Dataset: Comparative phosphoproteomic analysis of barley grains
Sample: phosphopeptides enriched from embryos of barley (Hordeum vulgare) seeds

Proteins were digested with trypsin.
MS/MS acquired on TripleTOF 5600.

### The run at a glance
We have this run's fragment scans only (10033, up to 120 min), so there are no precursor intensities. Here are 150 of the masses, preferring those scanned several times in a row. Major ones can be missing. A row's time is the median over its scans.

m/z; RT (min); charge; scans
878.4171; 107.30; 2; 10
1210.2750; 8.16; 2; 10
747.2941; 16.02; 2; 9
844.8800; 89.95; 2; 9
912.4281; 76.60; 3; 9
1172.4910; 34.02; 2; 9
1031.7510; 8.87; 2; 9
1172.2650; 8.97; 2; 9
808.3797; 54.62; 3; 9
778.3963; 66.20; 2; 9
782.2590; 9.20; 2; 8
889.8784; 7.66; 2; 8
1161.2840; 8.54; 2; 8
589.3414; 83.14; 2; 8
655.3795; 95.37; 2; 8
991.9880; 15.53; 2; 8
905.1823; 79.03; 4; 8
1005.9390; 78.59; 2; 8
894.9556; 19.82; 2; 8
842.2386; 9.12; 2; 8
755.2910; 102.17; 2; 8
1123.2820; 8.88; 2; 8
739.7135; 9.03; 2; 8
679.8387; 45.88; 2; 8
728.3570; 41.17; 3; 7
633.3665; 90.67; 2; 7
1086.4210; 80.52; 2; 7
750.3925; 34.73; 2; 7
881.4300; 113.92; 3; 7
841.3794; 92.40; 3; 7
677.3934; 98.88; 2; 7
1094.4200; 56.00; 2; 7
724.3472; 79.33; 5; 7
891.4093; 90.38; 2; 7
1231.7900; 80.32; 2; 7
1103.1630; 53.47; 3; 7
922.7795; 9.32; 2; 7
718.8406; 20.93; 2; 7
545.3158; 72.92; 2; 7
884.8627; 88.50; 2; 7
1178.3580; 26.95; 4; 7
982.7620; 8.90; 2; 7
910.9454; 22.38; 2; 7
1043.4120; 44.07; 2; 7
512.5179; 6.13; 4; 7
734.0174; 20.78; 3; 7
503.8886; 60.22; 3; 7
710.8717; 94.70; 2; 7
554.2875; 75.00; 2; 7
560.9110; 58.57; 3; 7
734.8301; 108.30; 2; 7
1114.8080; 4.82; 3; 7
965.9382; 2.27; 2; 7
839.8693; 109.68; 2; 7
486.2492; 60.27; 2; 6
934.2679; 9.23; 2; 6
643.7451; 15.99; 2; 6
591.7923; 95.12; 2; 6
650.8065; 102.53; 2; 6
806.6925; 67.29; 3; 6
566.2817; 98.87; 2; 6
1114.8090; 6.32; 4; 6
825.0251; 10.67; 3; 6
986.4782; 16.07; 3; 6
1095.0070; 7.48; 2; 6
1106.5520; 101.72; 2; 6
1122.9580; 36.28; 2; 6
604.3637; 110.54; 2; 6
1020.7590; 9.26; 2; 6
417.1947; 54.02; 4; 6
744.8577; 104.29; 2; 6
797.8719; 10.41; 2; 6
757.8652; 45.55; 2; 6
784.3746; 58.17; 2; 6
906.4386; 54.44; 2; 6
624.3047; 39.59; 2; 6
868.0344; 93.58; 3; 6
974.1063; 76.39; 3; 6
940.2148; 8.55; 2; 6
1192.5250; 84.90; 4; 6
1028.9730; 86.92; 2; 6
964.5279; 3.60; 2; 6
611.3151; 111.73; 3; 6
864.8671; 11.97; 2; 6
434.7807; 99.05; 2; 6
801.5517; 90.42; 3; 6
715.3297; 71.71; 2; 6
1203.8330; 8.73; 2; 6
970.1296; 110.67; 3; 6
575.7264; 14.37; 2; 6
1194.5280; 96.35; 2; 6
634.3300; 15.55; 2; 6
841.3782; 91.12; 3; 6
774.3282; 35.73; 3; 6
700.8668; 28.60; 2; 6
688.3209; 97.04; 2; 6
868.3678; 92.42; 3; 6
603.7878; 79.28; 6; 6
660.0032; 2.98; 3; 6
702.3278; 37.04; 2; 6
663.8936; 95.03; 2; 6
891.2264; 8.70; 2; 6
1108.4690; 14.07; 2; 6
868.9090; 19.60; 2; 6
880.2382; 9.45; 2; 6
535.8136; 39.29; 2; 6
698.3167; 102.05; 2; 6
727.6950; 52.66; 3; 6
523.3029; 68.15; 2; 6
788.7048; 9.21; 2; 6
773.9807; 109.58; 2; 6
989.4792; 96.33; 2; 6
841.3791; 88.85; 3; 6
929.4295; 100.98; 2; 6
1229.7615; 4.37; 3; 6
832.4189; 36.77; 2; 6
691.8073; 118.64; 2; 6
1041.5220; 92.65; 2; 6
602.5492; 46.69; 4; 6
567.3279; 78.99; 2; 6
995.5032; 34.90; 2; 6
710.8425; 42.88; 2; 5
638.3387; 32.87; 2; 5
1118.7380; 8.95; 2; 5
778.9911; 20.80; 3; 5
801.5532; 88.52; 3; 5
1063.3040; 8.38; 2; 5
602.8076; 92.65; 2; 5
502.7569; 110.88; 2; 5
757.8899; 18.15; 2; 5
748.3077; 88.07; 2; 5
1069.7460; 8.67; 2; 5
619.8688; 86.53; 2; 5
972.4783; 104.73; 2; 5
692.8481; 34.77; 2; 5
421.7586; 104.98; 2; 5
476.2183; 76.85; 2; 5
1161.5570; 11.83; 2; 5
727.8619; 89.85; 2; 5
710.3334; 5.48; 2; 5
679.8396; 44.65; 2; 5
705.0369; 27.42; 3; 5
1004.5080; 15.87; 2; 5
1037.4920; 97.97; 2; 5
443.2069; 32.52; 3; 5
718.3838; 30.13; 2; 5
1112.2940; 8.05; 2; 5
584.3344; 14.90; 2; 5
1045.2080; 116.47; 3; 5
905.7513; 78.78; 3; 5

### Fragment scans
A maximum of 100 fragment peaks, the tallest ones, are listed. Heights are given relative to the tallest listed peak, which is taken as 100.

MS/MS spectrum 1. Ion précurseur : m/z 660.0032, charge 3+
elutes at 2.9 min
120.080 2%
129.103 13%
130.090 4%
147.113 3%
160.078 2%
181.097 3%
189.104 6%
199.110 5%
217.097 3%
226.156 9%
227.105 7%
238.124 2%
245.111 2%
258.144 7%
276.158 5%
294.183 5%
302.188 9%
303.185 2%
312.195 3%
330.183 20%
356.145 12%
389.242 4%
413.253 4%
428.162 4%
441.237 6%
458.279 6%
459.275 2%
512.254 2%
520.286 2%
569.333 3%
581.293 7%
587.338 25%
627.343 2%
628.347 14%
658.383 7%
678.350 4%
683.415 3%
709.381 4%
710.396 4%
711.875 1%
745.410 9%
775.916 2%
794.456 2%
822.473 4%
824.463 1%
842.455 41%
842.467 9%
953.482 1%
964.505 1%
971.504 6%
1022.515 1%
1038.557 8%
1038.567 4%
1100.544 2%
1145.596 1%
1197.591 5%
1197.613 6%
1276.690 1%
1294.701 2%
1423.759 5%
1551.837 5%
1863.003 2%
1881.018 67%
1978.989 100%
Annotated peaks:
m/z 147.11: y1 +K
m/z 276.16: y2 +E
m/z 389.24: y3 +L
m/z 587.34: y5 +PT
m/z 658.38: y6 +A
m/z 745.41: y7 +S
m/z 842.47: y8 +P
m/z 971.50: y9 +E
m/z 1100.54: y10 +E
m/z 1197.59: y11 +P
m/z 711.88: y13²⁺ +PK
m/z 775.92: y14²⁺ +K
m/z 428.16: b3 +S(ph)FI
m/z 129.10: y1-H2O
m/z 258.14: y2-H2O
m/z 569.33: y5-H2O
m/z 824.46: y8-H2O
m/z 953.48: y9-H2O
m/z 217.10: b2-H3PO4
m/z 330.18: b3-H3PO4
m/z 458.28: b4-H3PO4
m/z 683.42: b6-H3PO4
m/z 1038.56: b9-H3PO4
m/z 627.34: parent-H3PO4³⁺
m/z 294.18: int PTL-H2O
m/z 312.20: int PTL
m/z 356.15: int PEE
m/z 441.24: int PTLE
m/z 581.29: int PKPEE
m/z 678.35: int PKPEEP
m/z 120.08: F immonium
Sequences that fit: {"S(ph)FIKPKPEEPSAPTLEK": "very high"}

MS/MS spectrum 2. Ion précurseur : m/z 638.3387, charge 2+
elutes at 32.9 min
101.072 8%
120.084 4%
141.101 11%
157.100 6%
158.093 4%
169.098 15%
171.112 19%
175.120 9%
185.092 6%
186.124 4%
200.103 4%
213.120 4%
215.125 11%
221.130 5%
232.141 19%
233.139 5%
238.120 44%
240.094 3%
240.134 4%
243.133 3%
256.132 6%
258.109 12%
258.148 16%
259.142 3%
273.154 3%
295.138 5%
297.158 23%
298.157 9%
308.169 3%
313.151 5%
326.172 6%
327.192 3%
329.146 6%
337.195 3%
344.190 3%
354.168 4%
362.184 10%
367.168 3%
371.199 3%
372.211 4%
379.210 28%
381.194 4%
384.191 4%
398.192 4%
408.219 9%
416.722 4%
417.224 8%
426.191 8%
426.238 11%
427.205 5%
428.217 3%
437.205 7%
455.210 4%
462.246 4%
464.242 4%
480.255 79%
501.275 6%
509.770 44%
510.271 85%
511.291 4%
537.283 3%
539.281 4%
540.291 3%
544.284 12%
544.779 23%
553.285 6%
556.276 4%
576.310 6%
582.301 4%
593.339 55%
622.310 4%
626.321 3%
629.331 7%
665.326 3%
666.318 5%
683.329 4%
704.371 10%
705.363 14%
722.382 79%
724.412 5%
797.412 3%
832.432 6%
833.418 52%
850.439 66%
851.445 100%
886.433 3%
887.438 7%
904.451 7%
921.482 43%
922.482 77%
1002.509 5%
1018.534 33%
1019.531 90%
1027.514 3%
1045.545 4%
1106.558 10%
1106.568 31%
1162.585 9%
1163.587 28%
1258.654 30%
Annotated peaks:
m/z 175.12: y1 +R
m/z 232.14: y2 +G
m/z 379.21: y3 +F
m/z 480.26: y4 +T
m/z 593.34: y5 +L
m/z 722.38: y6 +E
m/z 850.44: y7 +Q
m/z 921.48: y8 +A
m/z 1018.53: y9 +P
m/z 509.77: y9²⁺
m/z 553.29: y10²⁺ +S
m/z 1162.59: y11 +G
m/z 171.11: b2 +LG
m/z 258.15: b3 +S
m/z 426.24: b5 +PA
m/z 683.33: b7 +QE
m/z 158.09: y1-NH3
m/z 362.18: y3-NH3
m/z 462.25: y4-H2O
m/z 576.31: y5-NH3
m/z 704.37: y6-H2O
m/z 705.36: y6-NH3
m/z 832.43: y7-H2O
m/z 833.42: y7-NH3
m/z 416.72: y7-H2O²⁺
m/z 904.45: y8-NH3
m/z 544.28: y10-H2O²⁺
m/z 544.78: y10-NH3²⁺
m/z 240.13: b3-H2O
m/z 408.22: b5-H2O
m/z 665.33: b7-H2O
m/z 666.32: b7-NH3
m/z 1027.51: b10-NH3
m/z 629.33: parent-H2O²⁺
m/z 141.10: int PA-CO
m/z 169.10: int PA
m/z 185.09: int SP
m/z 200.10: int AQ
m/z 243.13: int EL
m/z 258.11: int QE
m/z 297.16: int PAQ
m/z 313.15: int GSPA
m/z 329.15: int AQE
m/z 384.19: int SPAQ
m/z 539.28: int PAQEL
m/z 101.07: Q immonium
m/z 120.08: F immonium
Sequences that fit: {"LGSPAQELTFGR": "very high"}

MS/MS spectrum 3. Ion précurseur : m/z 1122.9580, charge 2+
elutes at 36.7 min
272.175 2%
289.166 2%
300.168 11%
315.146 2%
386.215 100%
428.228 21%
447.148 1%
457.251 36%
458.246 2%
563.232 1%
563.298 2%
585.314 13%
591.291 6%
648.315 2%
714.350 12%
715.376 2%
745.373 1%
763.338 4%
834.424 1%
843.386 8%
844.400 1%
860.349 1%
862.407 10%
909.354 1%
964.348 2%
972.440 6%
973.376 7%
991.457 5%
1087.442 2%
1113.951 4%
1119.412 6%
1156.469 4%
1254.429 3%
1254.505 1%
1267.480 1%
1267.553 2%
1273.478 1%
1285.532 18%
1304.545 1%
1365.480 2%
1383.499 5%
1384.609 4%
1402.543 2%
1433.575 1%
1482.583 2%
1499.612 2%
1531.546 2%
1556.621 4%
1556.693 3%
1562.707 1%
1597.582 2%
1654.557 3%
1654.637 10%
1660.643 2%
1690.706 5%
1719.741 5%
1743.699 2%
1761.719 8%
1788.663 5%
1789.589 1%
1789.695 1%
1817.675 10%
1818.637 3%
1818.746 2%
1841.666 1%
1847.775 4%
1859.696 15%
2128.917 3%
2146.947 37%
Annotated peaks:
m/z 289.17: y3 +GGR
m/z 386.22: y4 +P
m/z 457.25: y5 +A
m/z 585.31: y6 +Q
m/z 714.35: y7 +E
m/z 843.39: y8 +E
m/z 972.44: y9 +E
m/z 1383.50: y12 +ES(ph)D
m/z 1482.58: y13 +V
m/z 1597.58: y14 +D
m/z 1654.64: y15 +G
m/z 1817.68: y16 +Y
m/z 909.35: y16²⁺
m/z 973.38: y17²⁺ +Q
m/z 300.17: b2 +LW
m/z 428.23: b3 +Q
m/z 591.29: b4 +Y
m/z 648.32: b5 +G
m/z 763.34: b6 +D
m/z 862.41: b7 +V
m/z 991.46: b8 +E
m/z 1273.48: b10 +S(ph)D
m/z 1402.54: b11 +E
m/z 1531.55: b12 +E
m/z 1788.66: b14 +EQ
m/z 1859.70: b15 +A
m/z 1156.47: y11-H3PO4
m/z 1285.53: y12-H3PO4
m/z 1365.48: y12-H2O
m/z 1384.61: y13-H3PO4
m/z 1499.61: y14-H3PO4
m/z 1556.62: y15-H3PO4
m/z 1719.74: y16-H3PO4
m/z 860.35: y16-H3PO4²⁺
m/z 1847.78: y17-H3PO4
m/z 844.40: b7-H2O
m/z 1304.55: b11-H3PO4
m/z 1433.58: b12-H3PO4
m/z 1690.71: b14-H3PO4
m/z 1761.72: b15-H3PO4
m/z 1841.67: b15-H2O
m/z 272.18: a2
m/z 563.30: a4
m/z 1113.95: parent-H2O²⁺
m/z 315.15: int WQ
Sequences that fit: {"LWQYGDVES(ph)DEEEQAPGGR": "very high"}

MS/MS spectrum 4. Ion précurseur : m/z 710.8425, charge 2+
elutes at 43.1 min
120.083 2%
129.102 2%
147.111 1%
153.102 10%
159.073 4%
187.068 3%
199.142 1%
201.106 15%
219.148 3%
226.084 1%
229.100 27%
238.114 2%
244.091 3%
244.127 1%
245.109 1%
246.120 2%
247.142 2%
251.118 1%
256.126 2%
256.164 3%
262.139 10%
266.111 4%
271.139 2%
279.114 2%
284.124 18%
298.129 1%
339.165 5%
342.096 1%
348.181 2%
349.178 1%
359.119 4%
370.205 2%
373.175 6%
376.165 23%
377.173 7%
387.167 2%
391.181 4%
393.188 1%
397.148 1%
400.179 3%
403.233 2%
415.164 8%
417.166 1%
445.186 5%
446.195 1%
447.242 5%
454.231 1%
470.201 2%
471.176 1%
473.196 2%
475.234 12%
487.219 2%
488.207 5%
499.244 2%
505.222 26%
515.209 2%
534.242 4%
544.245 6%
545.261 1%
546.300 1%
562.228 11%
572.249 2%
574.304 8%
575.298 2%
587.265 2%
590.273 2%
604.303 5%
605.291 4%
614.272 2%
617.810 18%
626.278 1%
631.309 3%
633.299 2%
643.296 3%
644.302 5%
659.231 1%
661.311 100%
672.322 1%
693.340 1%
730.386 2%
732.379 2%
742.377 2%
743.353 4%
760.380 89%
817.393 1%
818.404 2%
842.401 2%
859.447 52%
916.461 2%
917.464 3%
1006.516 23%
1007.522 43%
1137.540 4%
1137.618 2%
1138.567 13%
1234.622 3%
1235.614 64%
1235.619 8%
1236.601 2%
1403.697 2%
Annotated peaks:
m/z 147.11: y1 +K
m/z 262.14: y2 +D
m/z 391.18: y3 +E
m/z 505.22: y4 +N
m/z 604.30: y5 +V
m/z 859.45: y8 +VVG
m/z 1006.52: y9 +F
m/z 1137.54: y10 +M
m/z 1234.62: y11 +P
m/z 617.81: y11²⁺
m/z 187.07: b2 +DA
m/z 284.12: b3 +P
m/z 415.16: b4 +M
m/z 562.23: b5 +F
m/z 661.31: b6 +V
m/z 760.38: b7 +V
m/z 817.39: b8 +G
m/z 916.46: b9 +V
m/z 129.10: y1-H2O
m/z 244.13: y2-H2O
m/z 245.11: y2-NH3
m/z 373.18: y3-H2O
m/z 487.22: y4-H2O
m/z 488.21: y4-NH3
m/z 587.27: y5-NH3
m/z 742.38: y7-H2O
m/z 743.35: y7-NH3
m/z 266.11: b3-H2O
m/z 397.15: b4-H2O
m/z 643.30: b6-H2O
m/z 256.13: a3
m/z 387.17: a4
m/z 732.38: a7
m/z 199.14: int VV
m/z 201.11: int PM-CO
m/z 219.15: int FV-CO
m/z 229.10: int PM
m/z 244.09: int NE
m/z 247.14: int FV
m/z 256.16: int VVG
m/z 271.14: int GVN
m/z 279.11: int MF
m/z 359.12: int NED
m/z 370.21: int VGVN
m/z 376.17: int PMF
m/z 400.18: int GVNE
m/z 403.23: int FVVG
m/z 475.23: int PMFV
m/z 574.30: int PMFVV
m/z 120.08: F immonium
Sequences that fit: {"DAPMFVVGVNEDK": "very high"}

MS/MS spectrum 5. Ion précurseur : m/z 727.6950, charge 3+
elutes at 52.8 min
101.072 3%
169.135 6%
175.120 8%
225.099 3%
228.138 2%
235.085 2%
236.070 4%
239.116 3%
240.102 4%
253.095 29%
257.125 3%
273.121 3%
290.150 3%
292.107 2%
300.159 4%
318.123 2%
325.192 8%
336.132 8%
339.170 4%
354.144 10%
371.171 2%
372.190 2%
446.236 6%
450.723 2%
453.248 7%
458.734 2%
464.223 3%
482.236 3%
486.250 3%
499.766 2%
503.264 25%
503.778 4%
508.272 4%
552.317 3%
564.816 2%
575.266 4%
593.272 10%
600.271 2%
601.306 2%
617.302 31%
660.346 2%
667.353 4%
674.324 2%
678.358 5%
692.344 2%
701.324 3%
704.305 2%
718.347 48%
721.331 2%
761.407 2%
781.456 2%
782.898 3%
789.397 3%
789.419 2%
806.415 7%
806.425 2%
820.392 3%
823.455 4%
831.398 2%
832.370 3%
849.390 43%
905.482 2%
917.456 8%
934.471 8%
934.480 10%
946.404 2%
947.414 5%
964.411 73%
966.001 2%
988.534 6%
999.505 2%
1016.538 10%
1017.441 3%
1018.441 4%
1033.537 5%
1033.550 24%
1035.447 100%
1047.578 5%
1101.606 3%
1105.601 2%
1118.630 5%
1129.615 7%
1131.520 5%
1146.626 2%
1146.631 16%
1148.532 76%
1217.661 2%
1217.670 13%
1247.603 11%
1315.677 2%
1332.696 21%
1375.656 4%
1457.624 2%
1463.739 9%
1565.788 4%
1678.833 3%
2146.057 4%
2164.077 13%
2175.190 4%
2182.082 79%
Annotated peaks:
m/z 175.12: y1 +R
m/z 290.15: y2 +D
m/z 446.24: y4 +GV
m/z 503.26: y5 +G
m/z 617.30: y6 +N
m/z 718.35: y7 +T
m/z 849.39: y8 +M
m/z 964.41: y9 +D
m/z 1035.45: y10 +A
m/z 1148.53: y11 +L
m/z 1247.60: y12 +V
m/z 1375.66: y13 +Q
m/z 253.10: b2 +DH
m/z 354.14: b3 +T
m/z 482.24: b4 +K
m/z 678.36: b6 +PV
m/z 806.42: b7 +Q
m/z 934.47: b8 +Q
m/z 1033.54: b9 +V
m/z 1146.63: b10 +L
m/z 1217.66: b11 +A
m/z 1332.70: b12 +D
m/z 1463.74: b13 +M
m/z 782.90: b14²⁺ +T
m/z 1678.83: b15 +N
m/z 273.12: y2-NH3
m/z 372.19: y3-NH3
m/z 600.27: y6-NH3
m/z 701.32: y7-NH3
m/z 832.37: y8-NH3
m/z 946.40: y9-H2O
m/z 1017.44: y10-H2O
m/z 1018.44: y10-NH3
m/z 1131.52: y11-NH3
m/z 905.48: y17-H2O²⁺
m/z 235.09: b2-H2O
m/z 336.13: b3-H2O
m/z 464.22: b4-H2O
m/z 660.35: b6-H2O
m/z 789.40: b7-NH3
m/z 917.46: b8-NH3
m/z 458.73: b8-H2O²⁺
m/z 508.27: b9-H2O²⁺
m/z 1129.62: b10-NH3
m/z 564.82: b10-H2O²⁺
m/z 1315.68: b12-NH3
m/z 831.40: b15-NH3²⁺
m/z 225.10: a2
m/z 1118.63: a10
m/z 239.12: int HT
m/z 257.13: int QQ
m/z 453.25: int PVQQ
m/z 552.32: int PVQQV
m/z 101.07: Q immonium
Sequences that fit: {"DHTKPVQQVLADMTNGGVDR": "very high"}

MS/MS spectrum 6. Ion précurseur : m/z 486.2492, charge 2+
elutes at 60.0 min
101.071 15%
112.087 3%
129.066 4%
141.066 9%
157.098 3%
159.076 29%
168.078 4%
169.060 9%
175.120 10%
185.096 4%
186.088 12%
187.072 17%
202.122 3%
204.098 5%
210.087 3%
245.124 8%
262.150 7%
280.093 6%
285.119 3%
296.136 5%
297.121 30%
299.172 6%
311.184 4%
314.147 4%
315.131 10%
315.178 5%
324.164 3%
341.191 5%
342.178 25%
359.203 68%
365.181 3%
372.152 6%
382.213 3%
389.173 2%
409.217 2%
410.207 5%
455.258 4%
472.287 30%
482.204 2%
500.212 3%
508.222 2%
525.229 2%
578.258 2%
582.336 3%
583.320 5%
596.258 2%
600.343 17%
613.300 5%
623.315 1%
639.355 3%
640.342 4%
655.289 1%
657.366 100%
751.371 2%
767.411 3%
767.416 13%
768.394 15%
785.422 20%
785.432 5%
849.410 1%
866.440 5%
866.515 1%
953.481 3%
Annotated peaks:
m/z 175.12: y1 +R
m/z 262.15: y2 +S
m/z 359.20: y3 +P
m/z 472.29: y4 +L
m/z 600.34: y5 +Q
m/z 657.37: y6 +G
m/z 785.42: y7 +Q
m/z 187.07: b2 +DA
m/z 315.13: b3 +Q
m/z 372.15: b4 +G
m/z 500.21: b5 +Q
m/z 613.30: b6 +L
m/z 245.12: y2-NH3
m/z 341.19: y3-H2O
m/z 342.18: y3-NH3
m/z 455.26: y4-NH3
m/z 582.34: y5-H2O
m/z 583.32: y5-NH3
m/z 639.36: y6-H2O
m/z 640.34: y6-NH3
m/z 767.42: y7-H2O
m/z 768.39: y7-NH3
m/z 169.06: b2-H2O
m/z 297.12: b3-H2O
m/z 482.20: b5-H2O
m/z 596.26: b6-NH3
m/z 159.08: a2
m/z 186.09: int QG
m/z 299.17: int GQL
m/z 314.15: int QGQ
m/z 101.07: Q immonium
m/z 112.09: R-NH3 immonium
Sequences that fit: {"DAQGQLPSR": "very high"}

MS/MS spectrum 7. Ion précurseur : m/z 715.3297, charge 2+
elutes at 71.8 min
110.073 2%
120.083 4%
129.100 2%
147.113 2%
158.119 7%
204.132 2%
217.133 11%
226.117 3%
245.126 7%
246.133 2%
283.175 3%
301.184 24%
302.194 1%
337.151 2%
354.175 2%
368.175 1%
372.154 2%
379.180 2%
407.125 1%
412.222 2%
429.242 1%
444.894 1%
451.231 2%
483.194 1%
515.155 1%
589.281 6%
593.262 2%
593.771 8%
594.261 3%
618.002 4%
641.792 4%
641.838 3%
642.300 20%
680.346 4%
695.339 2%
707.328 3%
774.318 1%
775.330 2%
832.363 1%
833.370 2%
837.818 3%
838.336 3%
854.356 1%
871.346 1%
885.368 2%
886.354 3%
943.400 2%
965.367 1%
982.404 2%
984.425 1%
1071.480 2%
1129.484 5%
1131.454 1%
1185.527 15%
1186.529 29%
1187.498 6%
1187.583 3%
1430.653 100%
Annotated peaks:
m/z 147.11: y1 +K
m/z 204.13: y2 +G
m/z 301.18: y3 +P
m/z 429.24: y4 +Q
m/z 589.28: y5 +C(cam)
m/z 832.36: y7 +QD
m/z 1185.53: y10 +PQQ
m/z 593.26: y10²⁺
m/z 641.79: y11²⁺ +P
m/z 245.13: b2 +FP
m/z 1129.48: b9
m/z 129.10: y1-H2O
m/z 283.18: y3-H2O
m/z 412.22: y4-NH3
m/z 943.40: y8-NH3
m/z 217.13: a2
m/z 354.18: int PQQ
m/z 120.08: F immonium
Sequences that fit: {"FPPQQQDC(cam)QPGK": "very high"}

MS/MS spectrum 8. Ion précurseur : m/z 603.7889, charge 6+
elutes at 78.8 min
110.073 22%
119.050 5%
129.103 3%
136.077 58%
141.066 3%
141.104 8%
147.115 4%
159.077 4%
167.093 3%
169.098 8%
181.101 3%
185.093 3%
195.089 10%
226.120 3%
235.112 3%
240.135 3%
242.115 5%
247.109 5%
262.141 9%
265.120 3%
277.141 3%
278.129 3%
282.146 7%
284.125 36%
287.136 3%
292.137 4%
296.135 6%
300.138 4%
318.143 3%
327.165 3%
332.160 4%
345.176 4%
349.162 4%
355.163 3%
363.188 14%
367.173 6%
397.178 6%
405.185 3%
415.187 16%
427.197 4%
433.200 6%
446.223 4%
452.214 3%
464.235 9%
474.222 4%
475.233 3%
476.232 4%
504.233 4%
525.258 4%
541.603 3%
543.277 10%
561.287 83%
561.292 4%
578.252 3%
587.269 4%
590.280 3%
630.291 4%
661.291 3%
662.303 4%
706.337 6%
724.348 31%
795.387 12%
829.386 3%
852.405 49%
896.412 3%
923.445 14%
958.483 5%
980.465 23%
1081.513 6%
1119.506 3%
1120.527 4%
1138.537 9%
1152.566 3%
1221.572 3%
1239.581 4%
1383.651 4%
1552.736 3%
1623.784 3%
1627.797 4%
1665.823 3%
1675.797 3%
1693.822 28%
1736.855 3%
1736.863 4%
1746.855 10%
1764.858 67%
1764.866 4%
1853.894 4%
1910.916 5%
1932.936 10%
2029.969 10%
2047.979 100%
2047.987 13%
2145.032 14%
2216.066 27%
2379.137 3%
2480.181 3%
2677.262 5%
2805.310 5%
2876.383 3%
Annotated peaks:
m/z 147.12: y1 +K
m/z 262.14: y2 +D
m/z 363.19: y3 +T
m/z 464.24: y4 +T
m/z 561.29: y5 +P
m/z 724.35: y6 +Y
m/z 795.39: y7 +A
m/z 852.41: y8 +G
m/z 923.45: y9 +A
m/z 980.47: y10 +G
m/z 1081.51: y11 +T
m/z 1138.54: y12 +G
m/z 1239.58: y13 +T
m/z 195.09: b2 +HG
m/z 296.14: b3 +T
m/z 367.17: b4 +A
m/z 504.23: b5 +H
m/z 662.30: b7 +TG
m/z 896.41: b9 +PH
m/z 1383.65: b13
m/z 541.60: b16³⁺ +PAA
m/z 1693.82: b17 +A
m/z 1764.86: b18 +A
m/z 1932.94: b20 +PA
m/z 2047.98: b21 +D
m/z 2145.03: b22 +P
m/z 2216.07: b23 +A
m/z 2379.14: b24 +Y
m/z 2480.18: b25 +T
m/z 129.10: y1-H2O
m/z 345.18: y3-H2O
m/z 446.22: y4-H2O
m/z 543.28: y5-H2O
m/z 706.34: y6-H2O
m/z 1120.53: y12-H2O
m/z 1221.57: y13-H2O
m/z 1552.74: y16-H2O
m/z 278.13: b3-H2O
m/z 349.16: b4-H2O
m/z 587.27: b6-H2O
m/z 1675.80: b17-H2O
m/z 1746.86: b18-H2O
m/z 2029.97: b21-H2O
m/z 2677.26: b28-H2O
m/z 2805.31: b30-H2O
m/z 2876.38: b31-H2O
m/z 167.09: a2
m/z 1665.82: a17
m/z 1736.86: a18
m/z 141.07: int GT-H2O
m/z 141.10: int PA-CO
m/z 159.08: int GT
m/z 169.10: int PA
m/z 240.14: int PAA
m/z 247.11: int YT-H2O
m/z 265.12: int YT
m/z 284.13: int PAD
m/z 287.14: int GTGA
m/z 332.16: int PAY
m/z 355.16: int APAD
m/z 452.21: int PADPA
m/z 110.07: H immonium
m/z 136.08: Y immonium
Sequences that fit: {"HGTAHTGPHGHHRPAAAAPADPAYTGTGAGAYPTTDK": "very high"}

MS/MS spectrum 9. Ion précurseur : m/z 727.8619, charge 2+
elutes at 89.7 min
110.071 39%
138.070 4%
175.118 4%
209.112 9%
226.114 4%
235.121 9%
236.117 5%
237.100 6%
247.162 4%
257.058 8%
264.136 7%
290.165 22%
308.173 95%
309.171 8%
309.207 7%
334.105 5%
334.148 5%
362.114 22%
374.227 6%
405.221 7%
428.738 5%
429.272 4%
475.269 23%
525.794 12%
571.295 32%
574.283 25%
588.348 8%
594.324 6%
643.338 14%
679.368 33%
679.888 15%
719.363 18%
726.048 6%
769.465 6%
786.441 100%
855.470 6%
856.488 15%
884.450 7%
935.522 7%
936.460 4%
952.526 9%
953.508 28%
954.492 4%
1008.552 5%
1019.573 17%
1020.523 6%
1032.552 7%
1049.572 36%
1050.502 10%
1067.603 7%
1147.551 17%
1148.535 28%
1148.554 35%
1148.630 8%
Annotated peaks:
m/z 175.12: y1 +R
m/z 475.27: y4 +TAQ
m/z 588.35: y5 +L
m/z 786.44: y7 +PT
m/z 1050.50: y9 +PS(ph)
m/z 1147.55: y10 +P
m/z 574.28: y10²⁺
m/z 308.17: b3 +VAH
m/z 405.22: b4 +P
m/z 855.47: y8-H3PO4
m/z 952.53: y9-H3PO4
m/z 1049.57: y10-H3PO4
m/z 290.17: b3-H2O
m/z 571.30: b6-H3PO4
m/z 235.12: int HP
m/z 362.11: int PPS(ph)
m/z 110.07: H immonium
Sequences that fit: {"VAHPPS(ph)PTLTAQR": "very high"}

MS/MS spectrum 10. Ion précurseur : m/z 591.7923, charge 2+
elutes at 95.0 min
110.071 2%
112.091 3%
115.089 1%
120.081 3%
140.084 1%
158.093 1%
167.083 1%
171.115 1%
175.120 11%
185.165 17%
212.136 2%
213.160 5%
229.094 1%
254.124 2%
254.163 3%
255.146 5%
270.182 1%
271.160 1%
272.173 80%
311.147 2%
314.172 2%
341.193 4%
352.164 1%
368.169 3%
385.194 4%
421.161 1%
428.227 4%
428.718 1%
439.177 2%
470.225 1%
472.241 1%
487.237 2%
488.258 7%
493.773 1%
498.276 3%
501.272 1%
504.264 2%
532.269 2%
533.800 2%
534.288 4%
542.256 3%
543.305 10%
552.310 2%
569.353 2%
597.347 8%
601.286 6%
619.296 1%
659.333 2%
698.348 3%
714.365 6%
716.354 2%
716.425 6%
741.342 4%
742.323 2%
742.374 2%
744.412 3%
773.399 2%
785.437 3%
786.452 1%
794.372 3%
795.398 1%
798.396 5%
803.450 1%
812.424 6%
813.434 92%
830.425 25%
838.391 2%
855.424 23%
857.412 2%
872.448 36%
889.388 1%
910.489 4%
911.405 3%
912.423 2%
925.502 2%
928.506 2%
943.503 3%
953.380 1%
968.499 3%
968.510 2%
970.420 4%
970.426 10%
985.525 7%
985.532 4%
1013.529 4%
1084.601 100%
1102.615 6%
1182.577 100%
Annotated peaks:
m/z 175.12: y1 +R
m/z 272.17: y2 +P
m/z 439.18: y3 +S(ph)
m/z 970.43: y9
m/z 542.26: y10²⁺ +L
m/z 213.16: b2 +VL
m/z 270.18: b3 +G
m/z 597.35: b7
m/z 744.41: b8 +F
m/z 911.41: b9 +S(ph)
m/z 158.09: y1-NH3
m/z 254.16: y2-H2O
m/z 255.15: y2-NH3
m/z 341.19: y3-H3PO4
m/z 421.16: y3-H2O
m/z 488.26: y4-H3PO4
m/z 872.45: y9-H3PO4
m/z 985.53: y10-H3PO4
m/z 813.43: b9-H3PO4
m/z 910.49: b10-H3PO4
m/z 185.17: a2
m/z 569.35: a7
m/z 716.43: a8
m/z 1182.58: parent
m/z 171.12: int LG
m/z 229.09: int GGGG
m/z 120.08: F immonium
Sequences that fit: {"VLGGGGRFS(ph)PR": "very high"}

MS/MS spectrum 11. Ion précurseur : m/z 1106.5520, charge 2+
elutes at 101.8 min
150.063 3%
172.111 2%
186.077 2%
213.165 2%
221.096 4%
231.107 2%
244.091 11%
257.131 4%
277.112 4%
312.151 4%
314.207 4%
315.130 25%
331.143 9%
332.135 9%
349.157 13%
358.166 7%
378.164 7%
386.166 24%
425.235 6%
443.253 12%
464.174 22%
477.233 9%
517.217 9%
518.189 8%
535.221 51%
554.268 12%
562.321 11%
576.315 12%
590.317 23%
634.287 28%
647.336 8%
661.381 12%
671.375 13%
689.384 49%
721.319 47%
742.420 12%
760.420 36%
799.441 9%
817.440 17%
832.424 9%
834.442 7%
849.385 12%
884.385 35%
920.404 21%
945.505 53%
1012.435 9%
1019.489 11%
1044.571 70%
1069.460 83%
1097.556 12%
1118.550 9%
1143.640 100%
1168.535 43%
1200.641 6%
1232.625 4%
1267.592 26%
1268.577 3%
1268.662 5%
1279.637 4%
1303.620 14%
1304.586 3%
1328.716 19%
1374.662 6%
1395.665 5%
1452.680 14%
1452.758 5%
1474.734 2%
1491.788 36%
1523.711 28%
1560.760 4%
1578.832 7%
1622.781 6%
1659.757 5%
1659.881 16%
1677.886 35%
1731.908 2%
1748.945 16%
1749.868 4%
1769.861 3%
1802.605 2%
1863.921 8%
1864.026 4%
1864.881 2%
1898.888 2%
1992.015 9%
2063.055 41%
Annotated peaks:
m/z 221.10: y2 +AM
m/z 349.16: y3 +Q
m/z 464.17: y4 +D
m/z 535.22: y5 +A
m/z 634.29: y6 +V
m/z 721.32: y7 +S
m/z 884.39: y8 +Y
m/z 1012.44: y9 +Q
m/z 1069.46: y10 +G
m/z 1168.54: y11 +V
m/z 1267.59: y12 +V
m/z 1395.67: y13 +Q
m/z 1452.68: y14 +G
m/z 1523.71: y15 +A
m/z 1622.78: y16 +V
m/z 1769.86: y17 +F
m/z 1898.89: y18 +E
m/z 314.21: b3 +IVT
m/z 443.25: b4 +E
m/z 590.32: b5 +F
m/z 689.38: b6 +V
m/z 760.42: b7 +A
m/z 817.44: b8 +G
m/z 945.51: b9 +Q
m/z 1044.57: b10 +V
m/z 1143.64: b11 +V
m/z 1200.64: b12 +G
m/z 1328.72: b13 +Q
m/z 1491.79: b14 +Y
m/z 1578.83: b15 +S
m/z 1677.89: b16 +V
m/z 1748.95: b17 +A
m/z 1863.92: b18 +D
m/z 1992.02: b19 +Q
m/z 2063.06: b20 +A
m/z 331.14: y3-H2O
m/z 517.22: y5-H2O
m/z 518.19: y5-NH3
m/z 425.24: b4-H2O
m/z 671.38: b6-H2O
m/z 742.42: b7-H2O
m/z 799.44: b8-H2O
m/z 1474.73: b14-NH3
m/z 1659.88: b16-H2O
m/z 1731.91: b17-NH3
m/z 562.32: a5
m/z 1097.56: parent-H2O²⁺
m/z 244.09: int DQ
m/z 315.13: int ADQ
m/z 378.16: int TEF
m/z 386.17: int ADQA
m/z 477.23: int VTEF
Sequences that fit: {"IVTEFVAGQVVGQYSVADQAM": "very high"}

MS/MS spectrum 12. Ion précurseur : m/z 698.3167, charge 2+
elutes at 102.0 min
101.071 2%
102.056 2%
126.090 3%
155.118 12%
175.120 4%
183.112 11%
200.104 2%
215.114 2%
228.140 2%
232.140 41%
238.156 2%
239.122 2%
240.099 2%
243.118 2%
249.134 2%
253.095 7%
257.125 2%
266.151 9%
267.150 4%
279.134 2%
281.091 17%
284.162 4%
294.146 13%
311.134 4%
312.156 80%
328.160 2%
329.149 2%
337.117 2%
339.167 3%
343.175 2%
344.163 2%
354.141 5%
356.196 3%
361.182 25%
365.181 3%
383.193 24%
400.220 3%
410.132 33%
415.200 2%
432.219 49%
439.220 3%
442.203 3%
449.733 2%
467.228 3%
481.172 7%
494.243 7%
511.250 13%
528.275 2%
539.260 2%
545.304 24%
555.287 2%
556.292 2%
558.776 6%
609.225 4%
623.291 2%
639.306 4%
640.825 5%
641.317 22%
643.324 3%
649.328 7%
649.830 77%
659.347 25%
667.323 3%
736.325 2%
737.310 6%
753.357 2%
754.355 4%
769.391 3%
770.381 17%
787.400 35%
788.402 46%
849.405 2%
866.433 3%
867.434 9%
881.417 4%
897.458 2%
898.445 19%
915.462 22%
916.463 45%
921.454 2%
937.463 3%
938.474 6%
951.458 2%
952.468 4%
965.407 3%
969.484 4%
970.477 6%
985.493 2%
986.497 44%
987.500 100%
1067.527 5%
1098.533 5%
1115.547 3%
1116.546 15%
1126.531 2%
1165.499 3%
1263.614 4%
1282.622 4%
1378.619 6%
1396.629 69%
Annotated peaks:
m/z 175.12: y1 +R
m/z 232.14: y2 +G
m/z 361.18: y3 +E
m/z 432.22: y4 +A
m/z 545.30: y5 +L
m/z 659.35: y6 +N
m/z 787.40: y7 +Q
m/z 915.46: y8 +Q
m/z 986.50: y9 +A
m/z 1115.55: y10 +E
m/z 281.09: b2 +S(ph)L
m/z 410.13: b3 +E
m/z 481.17: b4 +A
m/z 609.23: b5 +Q
m/z 215.11: y2-NH3
m/z 343.18: y3-H2O
m/z 344.16: y3-NH3
m/z 415.20: y4-NH3
m/z 528.28: y5-NH3
m/z 769.39: y7-H2O
m/z 770.38: y7-NH3
m/z 897.46: y8-H2O
m/z 898.45: y8-NH3
m/z 969.48: y9-NH3
m/z 1098.53: y10-NH3
m/z 183.11: b2-H3PO4
m/z 312.16: b3-H3PO4
m/z 383.19: b4-H3PO4
m/z 511.25: b5-H3PO4
m/z 639.31: b6-H3PO4
m/z 753.36: b7-H3PO4
m/z 866.43: b8-H3PO4
m/z 937.46: b9-H3PO4
m/z 253.10: a2
m/z 649.33: parent-H3PO4²⁺
m/z 200.10: int AQ
m/z 257.13: int QQ
m/z 328.16: int AQQ
m/z 356.20: int QNL
m/z 442.20: int AQQN
m/z 101.07: Q immonium
m/z 102.06: E immonium
Sequences that fit: {"S(ph)LEAQQNLAEGR": "very high"}

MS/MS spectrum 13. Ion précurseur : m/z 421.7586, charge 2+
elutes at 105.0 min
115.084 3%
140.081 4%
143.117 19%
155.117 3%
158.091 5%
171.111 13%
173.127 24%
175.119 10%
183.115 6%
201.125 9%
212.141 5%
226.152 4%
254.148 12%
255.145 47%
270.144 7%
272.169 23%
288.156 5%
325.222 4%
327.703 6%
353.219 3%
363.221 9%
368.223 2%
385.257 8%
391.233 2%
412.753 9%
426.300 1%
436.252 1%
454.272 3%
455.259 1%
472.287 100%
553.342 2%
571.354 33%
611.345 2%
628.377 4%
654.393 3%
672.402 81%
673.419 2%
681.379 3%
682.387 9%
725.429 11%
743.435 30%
Annotated peaks:
m/z 175.12: y1 +R
m/z 272.17: y2 +P
m/z 385.26: y3 +L
m/z 472.29: y4 +S
m/z 672.40: y6 +TV
m/z 743.44: y7 +A
m/z 171.11: b2 +VA
m/z 571.35: b6
m/z 158.09: y1-NH3
m/z 255.15: y2-NH3
m/z 368.22: y3-NH3
m/z 454.27: y4-H2O
m/z 455.26: y4-NH3
m/z 654.39: y6-H2O
m/z 327.70: y6-H2O²⁺
m/z 725.43: y7-H2O
m/z 363.22: y7-H2O²⁺
m/z 254.15: b3-H2O
m/z 353.22: b4-H2O
m/z 553.34: b6-H2O
m/z 143.12: a2
m/z 412.75: parent-H2O²⁺
m/z 173.13: int TV-CO
m/z 201.13: int TV
m/z 270.14: int TVS-H2O
m/z 288.16: int TVS
Sequences that fit: {"VATVSLPR": "very high"}

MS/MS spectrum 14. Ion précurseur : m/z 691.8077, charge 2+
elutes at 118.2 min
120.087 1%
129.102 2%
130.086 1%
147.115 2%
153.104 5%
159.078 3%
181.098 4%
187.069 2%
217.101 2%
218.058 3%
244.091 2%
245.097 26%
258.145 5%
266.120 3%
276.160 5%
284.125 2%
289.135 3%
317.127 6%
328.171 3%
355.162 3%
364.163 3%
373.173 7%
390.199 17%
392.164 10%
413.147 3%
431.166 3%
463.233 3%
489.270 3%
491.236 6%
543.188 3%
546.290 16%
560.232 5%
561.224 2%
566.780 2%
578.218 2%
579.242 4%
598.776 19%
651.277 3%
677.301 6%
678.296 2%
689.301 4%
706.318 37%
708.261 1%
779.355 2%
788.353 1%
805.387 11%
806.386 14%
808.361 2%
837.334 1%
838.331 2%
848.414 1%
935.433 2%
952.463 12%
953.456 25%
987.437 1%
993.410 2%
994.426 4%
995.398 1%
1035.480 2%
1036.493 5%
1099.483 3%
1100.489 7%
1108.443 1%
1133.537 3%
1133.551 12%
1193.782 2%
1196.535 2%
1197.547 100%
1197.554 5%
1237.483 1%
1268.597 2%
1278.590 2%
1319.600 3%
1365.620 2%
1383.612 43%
Annotated peaks:
m/z 147.12: y1 +K
m/z 276.16: y2 +E
m/z 390.20: y3 +N
m/z 489.27: y4 +V
m/z 546.29: y5 +G
m/z 706.32: y6 +C(cam)
m/z 805.39: y7 +V
m/z 952.46: y8 +F
m/z 1099.48: y9 +M(ox)
m/z 1196.54: y10 +P
m/z 598.78: y10²⁺
m/z 187.07: b2 +DA
m/z 284.13: b3 +P
m/z 431.17: b4 +M(ox)
m/z 578.22: b5 +F
m/z 677.30: b6 +V
m/z 837.33: b7 +C(cam)
m/z 993.41: b9 +GV
m/z 129.10: y1-H2O
m/z 130.09: y1-NH3
m/z 258.15: y2-H2O
m/z 373.17: y3-NH3
m/z 689.30: y6-NH3
m/z 788.35: y7-NH3
m/z 935.43: y8-NH3
m/z 566.78: y10-CH4SO²⁺
m/z 413.15: b4-H2O
m/z 159.08: a2
m/z 317.13: int VC(cam)G
m/z 392.16: int PM(ox)F
m/z 491.24: int PM(ox)FV
Sequences that fit: {"DAPM(ox)FVC(cam)GVNEK": "very high"}

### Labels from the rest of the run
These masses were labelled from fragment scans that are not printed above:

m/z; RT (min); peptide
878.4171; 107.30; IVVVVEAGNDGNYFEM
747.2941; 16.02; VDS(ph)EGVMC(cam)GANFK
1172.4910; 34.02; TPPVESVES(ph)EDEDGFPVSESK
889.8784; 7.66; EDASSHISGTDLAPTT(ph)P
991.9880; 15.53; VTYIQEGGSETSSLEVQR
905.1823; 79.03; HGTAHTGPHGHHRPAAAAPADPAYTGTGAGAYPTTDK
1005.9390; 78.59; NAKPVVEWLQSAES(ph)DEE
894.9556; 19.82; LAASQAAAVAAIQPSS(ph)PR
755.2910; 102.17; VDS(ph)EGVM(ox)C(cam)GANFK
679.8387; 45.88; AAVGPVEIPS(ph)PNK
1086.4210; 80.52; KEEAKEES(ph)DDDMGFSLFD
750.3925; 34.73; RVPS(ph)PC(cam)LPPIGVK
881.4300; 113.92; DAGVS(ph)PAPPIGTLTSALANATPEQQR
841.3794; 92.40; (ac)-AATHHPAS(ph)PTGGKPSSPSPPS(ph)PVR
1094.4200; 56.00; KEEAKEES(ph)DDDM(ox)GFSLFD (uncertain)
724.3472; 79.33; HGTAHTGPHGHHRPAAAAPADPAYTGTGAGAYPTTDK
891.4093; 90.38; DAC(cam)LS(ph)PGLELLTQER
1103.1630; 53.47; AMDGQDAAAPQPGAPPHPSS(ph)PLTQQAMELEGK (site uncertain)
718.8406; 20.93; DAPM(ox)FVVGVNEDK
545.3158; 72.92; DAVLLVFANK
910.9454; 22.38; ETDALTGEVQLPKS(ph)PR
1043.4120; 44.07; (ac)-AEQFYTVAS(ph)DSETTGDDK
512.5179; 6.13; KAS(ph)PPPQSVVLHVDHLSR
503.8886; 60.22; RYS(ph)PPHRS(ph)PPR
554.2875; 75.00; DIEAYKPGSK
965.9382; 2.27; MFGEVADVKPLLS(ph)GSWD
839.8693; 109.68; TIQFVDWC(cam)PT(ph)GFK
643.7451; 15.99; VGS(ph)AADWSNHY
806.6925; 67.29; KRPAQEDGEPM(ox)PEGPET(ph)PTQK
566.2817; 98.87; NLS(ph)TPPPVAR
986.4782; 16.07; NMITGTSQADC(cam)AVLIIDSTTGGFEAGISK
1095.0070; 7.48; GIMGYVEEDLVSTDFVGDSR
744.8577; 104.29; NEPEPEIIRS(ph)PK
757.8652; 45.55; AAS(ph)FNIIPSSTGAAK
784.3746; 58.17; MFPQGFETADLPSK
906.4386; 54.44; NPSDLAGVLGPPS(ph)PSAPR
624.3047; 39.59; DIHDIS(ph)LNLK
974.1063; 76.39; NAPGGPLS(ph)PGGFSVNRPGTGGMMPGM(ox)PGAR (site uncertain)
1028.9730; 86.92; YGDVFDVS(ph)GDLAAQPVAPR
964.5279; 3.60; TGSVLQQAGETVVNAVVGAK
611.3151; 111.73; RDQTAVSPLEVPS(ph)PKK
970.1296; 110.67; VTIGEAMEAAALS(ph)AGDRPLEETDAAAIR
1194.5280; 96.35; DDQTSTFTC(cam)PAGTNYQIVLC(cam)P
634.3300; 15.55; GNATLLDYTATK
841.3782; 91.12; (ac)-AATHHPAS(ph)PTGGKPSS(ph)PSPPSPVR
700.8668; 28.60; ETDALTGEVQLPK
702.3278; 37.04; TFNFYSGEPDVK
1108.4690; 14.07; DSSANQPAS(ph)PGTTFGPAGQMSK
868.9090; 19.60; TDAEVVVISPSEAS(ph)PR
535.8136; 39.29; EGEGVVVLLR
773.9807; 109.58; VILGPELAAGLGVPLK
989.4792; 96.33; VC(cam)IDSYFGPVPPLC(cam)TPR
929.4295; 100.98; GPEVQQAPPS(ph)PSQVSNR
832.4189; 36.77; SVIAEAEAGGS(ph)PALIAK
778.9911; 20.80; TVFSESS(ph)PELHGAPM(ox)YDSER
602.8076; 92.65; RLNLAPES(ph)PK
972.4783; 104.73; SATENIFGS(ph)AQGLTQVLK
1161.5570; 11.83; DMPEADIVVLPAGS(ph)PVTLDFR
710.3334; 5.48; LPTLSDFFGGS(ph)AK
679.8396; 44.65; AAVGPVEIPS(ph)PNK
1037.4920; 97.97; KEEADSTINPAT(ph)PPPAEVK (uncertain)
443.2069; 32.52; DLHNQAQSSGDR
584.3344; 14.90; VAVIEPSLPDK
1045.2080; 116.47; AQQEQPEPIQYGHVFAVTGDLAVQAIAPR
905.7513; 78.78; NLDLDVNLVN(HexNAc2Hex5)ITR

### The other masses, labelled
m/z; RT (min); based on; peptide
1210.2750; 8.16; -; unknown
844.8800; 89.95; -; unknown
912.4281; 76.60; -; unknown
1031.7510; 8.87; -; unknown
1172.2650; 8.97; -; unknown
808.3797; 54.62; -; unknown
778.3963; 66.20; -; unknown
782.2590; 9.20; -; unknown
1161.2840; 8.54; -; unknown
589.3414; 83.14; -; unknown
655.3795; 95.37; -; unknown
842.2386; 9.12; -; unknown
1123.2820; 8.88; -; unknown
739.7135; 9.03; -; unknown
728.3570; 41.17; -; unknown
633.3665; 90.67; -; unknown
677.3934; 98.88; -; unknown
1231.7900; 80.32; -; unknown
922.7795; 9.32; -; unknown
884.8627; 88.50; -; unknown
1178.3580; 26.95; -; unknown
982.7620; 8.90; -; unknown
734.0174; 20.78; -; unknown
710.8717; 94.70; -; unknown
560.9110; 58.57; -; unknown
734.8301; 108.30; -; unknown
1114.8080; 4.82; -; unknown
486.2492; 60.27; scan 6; DAQGQLPSR
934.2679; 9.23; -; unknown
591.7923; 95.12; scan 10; VLGGGGRFS(ph)PR
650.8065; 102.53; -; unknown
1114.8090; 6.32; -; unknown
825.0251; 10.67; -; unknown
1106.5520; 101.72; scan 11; IVTEFVAGQVVGQYSVADQAM
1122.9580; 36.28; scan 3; LWQYGDVES(ph)DEEEQAPGGR
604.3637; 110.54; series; probably an ethoxylated polymer, one of a series with steps of C2H4O
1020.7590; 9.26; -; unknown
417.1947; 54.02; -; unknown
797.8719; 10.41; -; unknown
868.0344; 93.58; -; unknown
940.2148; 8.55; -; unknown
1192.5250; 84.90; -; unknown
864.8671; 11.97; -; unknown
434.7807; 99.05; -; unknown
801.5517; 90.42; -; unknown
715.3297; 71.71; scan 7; FPPQQQDC(cam)QPGK
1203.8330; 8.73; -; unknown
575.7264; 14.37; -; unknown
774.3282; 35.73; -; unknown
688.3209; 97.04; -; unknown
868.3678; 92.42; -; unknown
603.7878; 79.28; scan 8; HGTAHTGPHGHHRPAAAAPADPAYTGTGAGAYPTTDK
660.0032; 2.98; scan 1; S(ph)FIKPKPEEPSAPTLEK
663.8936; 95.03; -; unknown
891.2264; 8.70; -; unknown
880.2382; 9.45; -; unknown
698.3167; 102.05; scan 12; S(ph)LEAQQNLAEGR
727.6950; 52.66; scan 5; DHTKPVQQVLADMTNGGVDR
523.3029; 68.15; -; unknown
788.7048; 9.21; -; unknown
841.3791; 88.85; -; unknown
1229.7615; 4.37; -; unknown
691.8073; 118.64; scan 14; DAPM(ox)FVC(cam)GVNEK
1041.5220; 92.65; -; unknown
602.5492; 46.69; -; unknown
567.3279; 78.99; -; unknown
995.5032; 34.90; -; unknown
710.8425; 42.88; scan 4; DAPMFVVGVNEDK
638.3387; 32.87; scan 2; LGSPAQELTFGR
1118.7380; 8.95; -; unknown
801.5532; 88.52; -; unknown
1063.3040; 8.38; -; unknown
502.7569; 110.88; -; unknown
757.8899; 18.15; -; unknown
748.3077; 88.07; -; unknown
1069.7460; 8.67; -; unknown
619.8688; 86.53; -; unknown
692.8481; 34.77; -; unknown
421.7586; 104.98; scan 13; VATVSLPR
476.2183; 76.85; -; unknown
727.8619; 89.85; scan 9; VAHPPS(ph)PTLTAQR
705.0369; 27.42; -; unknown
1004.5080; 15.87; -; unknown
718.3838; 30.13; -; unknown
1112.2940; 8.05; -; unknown